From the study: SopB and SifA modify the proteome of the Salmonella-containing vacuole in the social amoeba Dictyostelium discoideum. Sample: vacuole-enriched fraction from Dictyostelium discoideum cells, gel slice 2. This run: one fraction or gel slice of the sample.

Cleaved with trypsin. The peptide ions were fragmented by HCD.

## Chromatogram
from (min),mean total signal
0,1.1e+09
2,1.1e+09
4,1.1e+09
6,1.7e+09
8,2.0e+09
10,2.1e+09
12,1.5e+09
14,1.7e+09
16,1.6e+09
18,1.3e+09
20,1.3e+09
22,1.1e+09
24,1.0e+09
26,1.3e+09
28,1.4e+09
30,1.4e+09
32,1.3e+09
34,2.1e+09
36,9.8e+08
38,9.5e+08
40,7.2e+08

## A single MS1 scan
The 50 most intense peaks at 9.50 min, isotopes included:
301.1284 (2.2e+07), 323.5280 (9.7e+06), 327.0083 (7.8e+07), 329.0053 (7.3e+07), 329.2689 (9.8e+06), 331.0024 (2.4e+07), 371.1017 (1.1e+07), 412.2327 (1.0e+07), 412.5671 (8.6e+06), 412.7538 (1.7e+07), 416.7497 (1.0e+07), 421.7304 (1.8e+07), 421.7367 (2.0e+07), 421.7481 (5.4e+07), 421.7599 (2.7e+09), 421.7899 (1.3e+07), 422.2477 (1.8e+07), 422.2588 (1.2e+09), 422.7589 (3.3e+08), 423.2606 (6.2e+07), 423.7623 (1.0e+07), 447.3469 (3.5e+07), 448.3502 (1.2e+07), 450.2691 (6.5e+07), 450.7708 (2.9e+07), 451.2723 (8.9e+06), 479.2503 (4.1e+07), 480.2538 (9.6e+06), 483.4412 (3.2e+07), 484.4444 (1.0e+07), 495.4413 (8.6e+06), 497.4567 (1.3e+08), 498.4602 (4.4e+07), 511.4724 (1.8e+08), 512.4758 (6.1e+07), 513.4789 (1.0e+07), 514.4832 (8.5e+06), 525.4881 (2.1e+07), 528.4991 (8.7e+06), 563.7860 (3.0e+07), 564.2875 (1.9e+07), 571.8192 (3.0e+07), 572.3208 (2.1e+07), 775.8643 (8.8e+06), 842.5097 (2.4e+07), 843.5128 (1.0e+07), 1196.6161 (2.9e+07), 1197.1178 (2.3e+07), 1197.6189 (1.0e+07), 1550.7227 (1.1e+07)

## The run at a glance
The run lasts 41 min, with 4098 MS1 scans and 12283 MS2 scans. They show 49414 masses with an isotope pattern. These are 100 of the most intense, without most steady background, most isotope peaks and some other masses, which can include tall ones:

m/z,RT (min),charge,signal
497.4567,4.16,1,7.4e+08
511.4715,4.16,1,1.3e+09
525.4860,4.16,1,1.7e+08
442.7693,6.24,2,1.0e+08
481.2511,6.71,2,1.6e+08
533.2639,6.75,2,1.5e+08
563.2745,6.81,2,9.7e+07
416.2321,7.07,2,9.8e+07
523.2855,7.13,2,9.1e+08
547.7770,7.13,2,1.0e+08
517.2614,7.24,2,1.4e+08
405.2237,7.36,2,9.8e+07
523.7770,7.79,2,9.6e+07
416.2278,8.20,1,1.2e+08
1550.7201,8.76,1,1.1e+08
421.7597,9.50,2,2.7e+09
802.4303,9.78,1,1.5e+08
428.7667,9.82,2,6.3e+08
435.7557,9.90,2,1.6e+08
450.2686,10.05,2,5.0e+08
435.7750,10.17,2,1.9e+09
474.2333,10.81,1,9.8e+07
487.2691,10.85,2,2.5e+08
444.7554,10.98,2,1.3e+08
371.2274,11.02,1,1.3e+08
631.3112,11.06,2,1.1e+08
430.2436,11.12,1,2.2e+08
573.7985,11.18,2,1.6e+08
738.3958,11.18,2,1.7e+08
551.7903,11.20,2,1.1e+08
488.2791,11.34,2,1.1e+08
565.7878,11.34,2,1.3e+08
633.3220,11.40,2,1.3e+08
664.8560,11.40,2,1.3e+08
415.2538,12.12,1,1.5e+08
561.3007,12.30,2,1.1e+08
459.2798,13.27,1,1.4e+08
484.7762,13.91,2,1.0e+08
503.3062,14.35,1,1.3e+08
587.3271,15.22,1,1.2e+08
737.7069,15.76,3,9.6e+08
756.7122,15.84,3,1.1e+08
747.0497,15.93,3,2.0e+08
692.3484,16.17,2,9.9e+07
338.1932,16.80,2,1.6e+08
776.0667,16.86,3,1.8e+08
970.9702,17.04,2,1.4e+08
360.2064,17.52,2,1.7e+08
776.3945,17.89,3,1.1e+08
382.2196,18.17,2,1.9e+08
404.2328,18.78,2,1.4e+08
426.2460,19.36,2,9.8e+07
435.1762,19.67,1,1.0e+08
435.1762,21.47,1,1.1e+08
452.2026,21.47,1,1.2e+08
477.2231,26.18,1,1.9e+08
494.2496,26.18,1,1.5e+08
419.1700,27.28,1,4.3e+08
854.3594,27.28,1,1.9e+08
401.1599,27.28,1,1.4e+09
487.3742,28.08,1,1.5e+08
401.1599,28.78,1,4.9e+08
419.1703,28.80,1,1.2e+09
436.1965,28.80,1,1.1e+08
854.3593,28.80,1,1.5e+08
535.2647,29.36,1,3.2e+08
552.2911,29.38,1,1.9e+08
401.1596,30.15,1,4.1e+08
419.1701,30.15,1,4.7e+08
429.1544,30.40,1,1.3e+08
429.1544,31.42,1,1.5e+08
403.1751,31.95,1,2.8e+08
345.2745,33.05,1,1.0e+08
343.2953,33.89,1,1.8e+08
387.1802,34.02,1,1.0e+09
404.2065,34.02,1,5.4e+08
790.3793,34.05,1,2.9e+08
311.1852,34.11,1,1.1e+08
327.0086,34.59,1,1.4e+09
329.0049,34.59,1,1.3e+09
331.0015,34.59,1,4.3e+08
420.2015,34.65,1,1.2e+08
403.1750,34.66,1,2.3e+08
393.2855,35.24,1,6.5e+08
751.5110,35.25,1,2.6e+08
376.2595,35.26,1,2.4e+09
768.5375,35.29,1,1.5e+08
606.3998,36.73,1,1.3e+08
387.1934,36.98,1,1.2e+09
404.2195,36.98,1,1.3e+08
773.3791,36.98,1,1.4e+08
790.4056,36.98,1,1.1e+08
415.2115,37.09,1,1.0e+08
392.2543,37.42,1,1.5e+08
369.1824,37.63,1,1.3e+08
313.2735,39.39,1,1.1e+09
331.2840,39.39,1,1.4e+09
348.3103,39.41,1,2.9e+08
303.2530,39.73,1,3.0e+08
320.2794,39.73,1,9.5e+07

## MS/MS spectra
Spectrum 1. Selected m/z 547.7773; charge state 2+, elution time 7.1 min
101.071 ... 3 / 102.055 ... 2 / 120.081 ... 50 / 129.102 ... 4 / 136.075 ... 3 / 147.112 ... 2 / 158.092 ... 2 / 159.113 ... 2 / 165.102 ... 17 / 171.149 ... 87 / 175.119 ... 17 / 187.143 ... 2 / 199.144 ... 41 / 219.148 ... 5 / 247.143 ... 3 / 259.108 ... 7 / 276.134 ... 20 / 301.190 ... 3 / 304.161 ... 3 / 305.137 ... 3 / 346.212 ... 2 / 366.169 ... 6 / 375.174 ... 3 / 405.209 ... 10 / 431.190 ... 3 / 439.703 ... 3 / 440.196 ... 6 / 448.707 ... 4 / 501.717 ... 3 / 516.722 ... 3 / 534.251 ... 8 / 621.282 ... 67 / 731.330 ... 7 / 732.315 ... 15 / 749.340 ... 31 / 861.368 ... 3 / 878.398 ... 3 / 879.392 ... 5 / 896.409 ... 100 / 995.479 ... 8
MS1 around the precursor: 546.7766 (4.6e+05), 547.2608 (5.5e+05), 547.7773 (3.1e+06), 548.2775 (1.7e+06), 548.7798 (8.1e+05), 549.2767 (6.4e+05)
Peptide: VVFQSETER, probability 99%
Protein: Myosin-2 heavy chain (mhcA, P08799)
Annotation: 101.071 [Imm-Q]; 102.055 [Imm-E]; 120.081 [Imm-F]; 158.092 [y_1-NH3]; 171.149 [a_2]; 175.119 [y_1]; 199.144 [b_2]; 219.148 [VF-CO internal]; 247.143 [VF internal]; 276.134 [FQ internal]; 304.161 [y_2]; 346.212 [b_3]; 366.169 [y_6-H2O^2+]; 375.174 [y_6^2+]; 405.209 [y_3]; 439.703 [y_7-H2O^2+]; 440.196 [y_7-NH3^2+]; 448.707 [y_7^2+]; 534.251 [y_4]; 621.282 [y_5]; 731.330 [y_6-H2O]; 732.315 [y_6-NH3]; 749.340 [y_6]; 878.398 [y_7-H2O]; 896.409 [y_7]; 995.479 [y_8]

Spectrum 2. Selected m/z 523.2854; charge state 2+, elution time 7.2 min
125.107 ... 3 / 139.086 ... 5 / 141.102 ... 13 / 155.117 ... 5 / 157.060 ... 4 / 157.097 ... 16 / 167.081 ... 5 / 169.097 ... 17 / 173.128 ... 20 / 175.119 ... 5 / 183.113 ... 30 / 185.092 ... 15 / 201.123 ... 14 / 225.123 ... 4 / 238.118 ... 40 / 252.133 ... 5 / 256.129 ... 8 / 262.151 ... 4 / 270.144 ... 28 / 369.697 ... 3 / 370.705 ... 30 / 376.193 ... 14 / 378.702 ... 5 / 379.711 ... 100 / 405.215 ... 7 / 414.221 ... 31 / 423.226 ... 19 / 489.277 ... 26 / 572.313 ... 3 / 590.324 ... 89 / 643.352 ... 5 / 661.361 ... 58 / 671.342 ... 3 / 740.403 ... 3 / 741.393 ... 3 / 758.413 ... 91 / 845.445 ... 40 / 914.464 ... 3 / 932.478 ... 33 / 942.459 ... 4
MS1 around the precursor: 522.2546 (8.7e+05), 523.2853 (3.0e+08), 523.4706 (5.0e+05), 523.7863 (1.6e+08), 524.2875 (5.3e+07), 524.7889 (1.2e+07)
Peptide: LSSPATLNSR, probability 99%
Protein: Trypsin (P00761, Sus scrofa), a common contaminant
Annotation: 141.102 [PA-CO internal]; 157.097 [SP-CO internal]; 167.081 [SP-H2O internal]; 169.097 [PA internal]; 173.128 [a_2]; 175.119 [y_1]; 183.113 [b_2-H2O]; 185.092 [SP internal]; 201.123 [b_2]; 238.118 [SPA-H2O internal]; 256.129 [SPA internal]; 262.151 [y_2]; 270.144 [b_3-H2O]; 370.705 [y_7-H2O^2+]; 376.193 [y_3]; 379.711 [y_7^2+]; 414.221 [y_8-H2O^2+]; 423.226 [y_8^2+]; 489.277 [y_4]; 572.313 [y_5-H2O]; 590.324 [y_5]; 643.352 [y_6-H2O]; 661.361 [y_6]; 740.403 [y_7-H2O]; 741.393 [y_7-NH3]; 758.413 [y_7]; 845.445 [y_8]; 914.464 [y_9-H2O]; 932.478 [y_9]

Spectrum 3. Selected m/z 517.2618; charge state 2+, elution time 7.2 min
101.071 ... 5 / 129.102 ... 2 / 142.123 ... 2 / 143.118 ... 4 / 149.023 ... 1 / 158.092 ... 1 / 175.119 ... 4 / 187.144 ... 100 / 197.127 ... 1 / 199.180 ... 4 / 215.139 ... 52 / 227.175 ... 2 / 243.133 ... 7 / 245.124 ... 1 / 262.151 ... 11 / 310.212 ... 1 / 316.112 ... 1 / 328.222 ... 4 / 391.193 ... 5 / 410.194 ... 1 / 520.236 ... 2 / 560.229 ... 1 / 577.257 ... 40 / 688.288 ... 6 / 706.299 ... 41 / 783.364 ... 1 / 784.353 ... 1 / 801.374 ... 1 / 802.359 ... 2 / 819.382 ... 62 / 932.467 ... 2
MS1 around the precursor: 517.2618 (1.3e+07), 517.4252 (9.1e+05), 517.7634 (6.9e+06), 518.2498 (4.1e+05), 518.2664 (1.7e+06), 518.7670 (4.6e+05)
Peptide: TLLEGEESR, probability 99%
Protein: Keratin, type II cytoskeletal 1 (KRT1, P04264, Homo sapiens) (or a close relative), a common contaminant
Annotation: 158.092 [y_1-NH3]; 175.119 [y_1]; 187.144 [a_2]; 197.127 [b_2-H2O]; 199.180 [LL-CO internal]; 215.139 [b_2]; 227.175 [LL internal]; 243.133 [LE internal]; 245.124 [y_2-NH3]; 262.151 [y_2]; 310.212 [b_3-H2O]; 316.112 [EGE internal]; 328.222 [b_3]; 391.193 [y_3]; 410.194 [y_7^2+]; 520.236 [y_4]; 560.229 [y_5-NH3]; 577.257 [y_5]; 688.288 [y_6-H2O]; 706.299 [y_6]; 801.374 [y_7-H2O]; 802.359 [y_7-NH3]; 819.382 [y_7]; 932.467 [y_8]

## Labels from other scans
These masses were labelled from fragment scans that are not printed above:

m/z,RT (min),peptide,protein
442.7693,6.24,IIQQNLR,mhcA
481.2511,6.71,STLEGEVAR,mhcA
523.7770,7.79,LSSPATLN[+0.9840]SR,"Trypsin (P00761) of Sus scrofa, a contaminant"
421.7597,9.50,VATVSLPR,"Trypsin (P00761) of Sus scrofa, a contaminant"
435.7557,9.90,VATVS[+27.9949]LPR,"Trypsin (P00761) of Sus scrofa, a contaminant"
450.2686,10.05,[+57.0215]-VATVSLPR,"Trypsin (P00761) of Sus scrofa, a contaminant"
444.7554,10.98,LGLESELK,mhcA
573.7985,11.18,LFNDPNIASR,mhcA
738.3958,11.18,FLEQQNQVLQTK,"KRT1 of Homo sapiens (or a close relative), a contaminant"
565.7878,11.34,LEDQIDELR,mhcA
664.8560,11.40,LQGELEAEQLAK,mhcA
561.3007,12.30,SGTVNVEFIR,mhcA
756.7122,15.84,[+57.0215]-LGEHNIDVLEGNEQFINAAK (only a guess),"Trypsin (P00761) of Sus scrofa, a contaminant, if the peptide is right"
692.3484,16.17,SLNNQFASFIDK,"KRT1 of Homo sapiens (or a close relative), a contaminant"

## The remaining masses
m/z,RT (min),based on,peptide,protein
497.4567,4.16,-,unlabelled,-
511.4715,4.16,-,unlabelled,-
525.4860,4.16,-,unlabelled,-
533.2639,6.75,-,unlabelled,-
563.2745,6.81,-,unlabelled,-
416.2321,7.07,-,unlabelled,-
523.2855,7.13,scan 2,LSSPATLNSR,"Trypsin (P00761) of Sus scrofa, a contaminant"
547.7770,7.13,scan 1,VVFQSETER,mhcA
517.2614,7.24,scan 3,TLLEGEESR,"KRT1 of Homo sapiens (or a close relative), a contaminant"
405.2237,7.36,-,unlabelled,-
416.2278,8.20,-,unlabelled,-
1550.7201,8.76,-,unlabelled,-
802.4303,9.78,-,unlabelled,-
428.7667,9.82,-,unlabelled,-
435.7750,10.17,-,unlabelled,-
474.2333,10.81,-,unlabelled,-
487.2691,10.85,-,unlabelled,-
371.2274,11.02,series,"probably an ethoxylated polymer, one of a series 44.026 Da apart in neutral mass",-
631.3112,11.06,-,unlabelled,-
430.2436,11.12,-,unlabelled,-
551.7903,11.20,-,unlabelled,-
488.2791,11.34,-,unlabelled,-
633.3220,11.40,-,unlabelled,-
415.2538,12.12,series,"probably an ethoxylated polymer, one of a series 44.026 Da apart in neutral mass",-
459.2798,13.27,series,"probably an ethoxylated polymer, one of a series 44.026 Da apart in neutral mass",-
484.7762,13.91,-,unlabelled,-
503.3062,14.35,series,"probably an ethoxylated polymer, one of a series 44.026 Da apart in neutral mass",-
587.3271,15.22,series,"probably an ethoxylated polymer, one of a series 44.026 Da apart in neutral mass",-
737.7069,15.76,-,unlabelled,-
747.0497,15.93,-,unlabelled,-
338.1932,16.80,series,"probably an ethoxylated polymer, one of a series 44.026 Da apart in neutral mass",-
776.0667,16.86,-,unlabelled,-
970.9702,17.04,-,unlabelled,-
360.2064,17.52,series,"probably an ethoxylated polymer, one of a series 44.026 Da apart in neutral mass",-
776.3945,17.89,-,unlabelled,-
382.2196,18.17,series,"probably an ethoxylated polymer, one of a series 44.026 Da apart in neutral mass",-
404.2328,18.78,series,"probably an ethoxylated polymer, one of a series 44.026 Da apart in neutral mass",-
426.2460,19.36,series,"probably an ethoxylated polymer, one of a series 44.026 Da apart in neutral mass",-
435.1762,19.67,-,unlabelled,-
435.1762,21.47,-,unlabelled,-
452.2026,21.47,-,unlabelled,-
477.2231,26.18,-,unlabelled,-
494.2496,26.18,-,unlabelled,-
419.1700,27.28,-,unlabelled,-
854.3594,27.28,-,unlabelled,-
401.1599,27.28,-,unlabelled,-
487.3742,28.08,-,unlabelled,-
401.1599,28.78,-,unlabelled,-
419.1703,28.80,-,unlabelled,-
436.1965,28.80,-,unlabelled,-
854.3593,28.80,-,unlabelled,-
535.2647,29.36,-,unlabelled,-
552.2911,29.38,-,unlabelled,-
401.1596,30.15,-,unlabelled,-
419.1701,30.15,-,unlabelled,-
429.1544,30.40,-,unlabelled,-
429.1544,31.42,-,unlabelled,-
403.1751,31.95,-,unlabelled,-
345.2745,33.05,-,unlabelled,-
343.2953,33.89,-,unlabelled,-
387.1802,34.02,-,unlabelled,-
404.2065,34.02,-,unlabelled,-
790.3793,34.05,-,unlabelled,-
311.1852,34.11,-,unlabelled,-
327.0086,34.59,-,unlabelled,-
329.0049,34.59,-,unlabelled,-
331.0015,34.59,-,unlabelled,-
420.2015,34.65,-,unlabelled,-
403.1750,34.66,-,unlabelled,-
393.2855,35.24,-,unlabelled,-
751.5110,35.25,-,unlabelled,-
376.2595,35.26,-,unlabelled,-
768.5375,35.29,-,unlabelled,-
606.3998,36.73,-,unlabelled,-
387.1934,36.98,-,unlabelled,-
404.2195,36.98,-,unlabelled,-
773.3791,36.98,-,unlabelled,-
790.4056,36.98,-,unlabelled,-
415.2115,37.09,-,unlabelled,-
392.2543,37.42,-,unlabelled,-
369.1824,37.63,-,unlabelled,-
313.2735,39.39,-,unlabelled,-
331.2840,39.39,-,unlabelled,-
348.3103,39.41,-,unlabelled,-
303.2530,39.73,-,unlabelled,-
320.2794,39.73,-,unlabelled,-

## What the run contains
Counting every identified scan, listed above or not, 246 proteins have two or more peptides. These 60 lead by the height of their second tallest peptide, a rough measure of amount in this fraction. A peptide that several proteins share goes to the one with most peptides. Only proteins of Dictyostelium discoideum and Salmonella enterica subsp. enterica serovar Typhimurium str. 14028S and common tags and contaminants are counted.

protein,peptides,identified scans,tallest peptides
"Trypsin (P00761, Sus scrofa), a common contaminant",19,37,2.7e+09 9.1e+08 1.1e+08
"Myosin-2 heavy chain (mhcA, P08799)",136,307,1.6e+08 1.6e+08 1.3e+08
"Keratin, type II cytoskeletal 1 (KRT1, P04264, Homo sapiens), a common contaminant",40,81,1.7e+08 1.6e+08 1.4e+08
"Keratin, type I cytoskeletal 10 (KRT10, P13645, Homo sapiens), a common contaminant",28,50,1.1e+08 8.0e+07 5.0e+07
"Keratin, type II cytoskeletal 2 epidermal (KRT2, P35908, Homo sapiens), a common contaminant",30,51,8.0e+07 5.8e+07 4.2e+07
"Major vault protein alpha (mvpA, P34118)",35,64,4.3e+07 4.3e+07 3.1e+07
"Major vault protein beta (mvpB, P54659)",35,60,4.4e+07 4.3e+07 3.8e+07
"Keratin, type I cytoskeletal 9 (KRT9, P35527, Homo sapiens), a common contaminant",24,41,7.7e+07 3.9e+07 3.2e+07
"Multifunctional protein pyr1-3 (pyr1-3, P20054)",78,108,4.0e+07 3.6e+07 3.3e+07
"Mitochondrial substrate carrier family protein ancA (ancA, O97470)",12,19,4.9e+07 2.7e+07 1.3e+07
"ATP synthase subunit alpha, mitochondrial (atp1, Q9XPJ9)",22,43,3.9e+07 2.6e+07 2.1e+07
"Elongation factor 1-alpha (eef1a1, P0CT31)",10,12,1.2e+08 2.6e+07 1.8e+07
"Vacuolar proton translocating ATPase 100 kDa subunit (vatM, Q54E04)",25,38,2.7e+07 2.5e+07 2.2e+07
"Uncharacterized protein (DDB_G0273247, Q557C7)",42,49,2.7e+07 2.4e+07 1.7e+07
"Large ribosomal subunit protein uL3 (rpl3, P34113)",10,12,2.4e+07 1.9e+07 1.7e+07
"Uncharacterized abhydrolase domain-containing protein DDB_G0269086 (DDB_G0269086, Q55EQ3)",21,36,3.9e+07 1.7e+07 1.0e+07
"Ubiquitin-ribosomal protein eL40 fusion protein (ubqB, P14794) (or a close relative)",4,6,1.9e+07 1.7e+07 8.5e+06
"WD40 repeat-containing protein (DDB_G0293070, Q54CB5)",78,98,1.9e+07 1.6e+07 1.4e+07
"Talin-A (talA, P0CE95)",63,86,1.3e+07 1.2e+07 9.7e+06
"Large ribosomal subunit protein eL6 (rpl6, Q54D63)",12,18,3.1e+07 1.1e+07 1.1e+07
"Major actin (act1, P07830) (or a close relative)",8,8,1.3e+07 1.1e+07 6.7e+06
"Myosin-I heavy chain (myoI, Q9U1M8)",70,84,1.1e+07 1.0e+07 9.3e+06
"Actin-binding protein F (abpF, Q54ET6)",47,49,1.1e+07 1.0e+07 9.2e+06
"Delta(14)-sterol reductase (erg24, Q54PP1)",3,3,9.3e+06 8.7e+06 1.8e+06
"EGF-like domain-containing protein (DDB_G0270488, Q55E77)",26,26,8.7e+06 8.4e+06 6.8e+06
"Poly [ADP-ribose] polymerase (DDB_G0286613, Q54LJ4)",46,53,8.4e+06 8.2e+06 7.4e+06
"J domain-containing protein (dnajc13, Q54LZ3)",40,43,8.8e+06 8.2e+06 6.6e+06
"NACHT domain-containing protein (DDB_G0293032, Q54CE3)",29,30,9.0e+06 7.1e+06 7.1e+06
"Keratin, type II cytoskeletal 5 (KRT5, P13647, Homo sapiens), a common contaminant",7,7,8.8e+06 7.1e+06 6.2e+06
"Poly [ADP-ribose] polymerase (DDB_G0289141, Q54HY5)",27,30,8.0e+06 7.0e+06 6.6e+06
"Probable UDP-glucose:glycoprotein glucosyltransferase A (ggtA, Q8T191)",32,33,8.0e+06 6.7e+06 6.5e+06
"DOCK family protein (zizB, Q54CA8)",38,39,9.1e+06 5.8e+06 5.4e+06
"Dynein heavy chain, cytoplasmic (dhcA, P34036)",65,67,7.1e+06 5.6e+06 4.8e+06
"von Willebrand factor A domain-containing protein DDB_G0286969 (DDB_G0286969, C7G046)",30,31,6.2e+06 5.6e+06 5.4e+06
"Sacsin/Nov domain-containing protein (DDB_G0268848, Q55EK6)",57,59,6.6e+06 5.5e+06 4.9e+06
"Ubiquitin domain-containing protein (DDB_G0269462, Q55DZ2)",38,38,5.5e+06 5.4e+06 4.5e+06
"Keratin, type I cytoskeletal 14 (KRT14, P02533, Homo sapiens), a common contaminant",8,9,1.2e+07 5.4e+06 4.6e+06
"Serine/threonine-protein kinase tor (tor, Q86C65)",28,28,5.9e+06 5.3e+06 3.2e+06
"eIF-2-alpha kinase activator GCN1 (gcn1, Q54WR2)",45,47,8.0e+06 5.1e+06 4.1e+06
"SH3 domain-containing protein (docA, Q54DS6)",18,19,4.7e+06 4.3e+06 3.6e+06
"S5 DRBM domain-containing protein (DDB_G0293090, Q54CA5)",31,32,4.4e+06 3.8e+06 3.2e+06
"Probable plasma membrane ATPase (patB, P54679)",8,8,4.2e+06 3.6e+06 2.2e+06
"Large ribosomal subunit protein eL14 (rpl14, Q54Z09)",6,6,4.4e+06 3.6e+06 2.4e+06
"Small ribosomal subunit protein uS12 (rps23, Q55A19)",3,3,7.5e+06 3.5e+06 3.9e+05
"Probable polyketide synthase 16 (pks16, Q869W9)",25,25,3.4e+06 3.3e+06 2.4e+06
"SH3 domain-containing protein (docD, Q54PB7)",17,18,3.3e+06 3.2e+06 2.4e+06
"DOCK family protein (docB, Q55BQ8)",10,10,3.2e+06 3.2e+06 3.0e+06
"Uncharacterized protein (DDB_G0267496, Q55GV6)",23,24,3.6e+06 3.1e+06 2.7e+06
"DOCK family protein (zizA, Q86I66)",16,16,3.1e+06 3.1e+06 2.4e+06
"Uncharacterized protein (DDB_G0287833, Q54JR7)",11,11,3.9e+06 3.1e+06 2.7e+06
"ATP synthase F(1) complex catalytic subunit beta, mitochondrial (atp5f1b, Q55CS9)",10,11,5.1e+06 3.1e+06 2.6e+06
"Calcium-transporting ATPase (DDB_G0284605, Q54PE8)",5,5,3.9e+06 3.1e+06 2.2e+06
"1-phosphatidylinositol 4-kinase (DDB_G0277537, Q54ZN9)",18,19,1.5e+07 2.9e+06 2.7e+06
"Keratin, type II cytoskeletal 6A (KRT6A, P02538, Homo sapiens), a common contaminant",9,10,3.1e+06 2.9e+06 2.0e+06
"Dolichyl-diphosphooligosaccharide--protein glycosyltransferase subunit STT3 (stt3, Q54NM9)",5,5,9.0e+06 2.9e+06 2.3e+06
"Large ribosomal subunit protein uL10 (rplp0, P22685)",3,3,3.5e+06 2.9e+06 3.3e+05
"TPR repeat-containing protein DDB_G0287407 (DDB_G0287407, Q54KD0)",21,23,3.6e+06 2.7e+06 2.6e+06
"EGF-like domain-containing protein (DDB_G0279485, Q54WR3)",12,12,3.1e+06 2.7e+06 2.1e+06
"Alpha amylase domain-containing protein (gtr2, Q75JH8)",23,23,3.3e+06 2.6e+06 2.2e+06
"E3 ubiquitin-protein ligase listerin (rnf160, Q555H8)",15,16,3.1e+06 2.6e+06 2.1e+06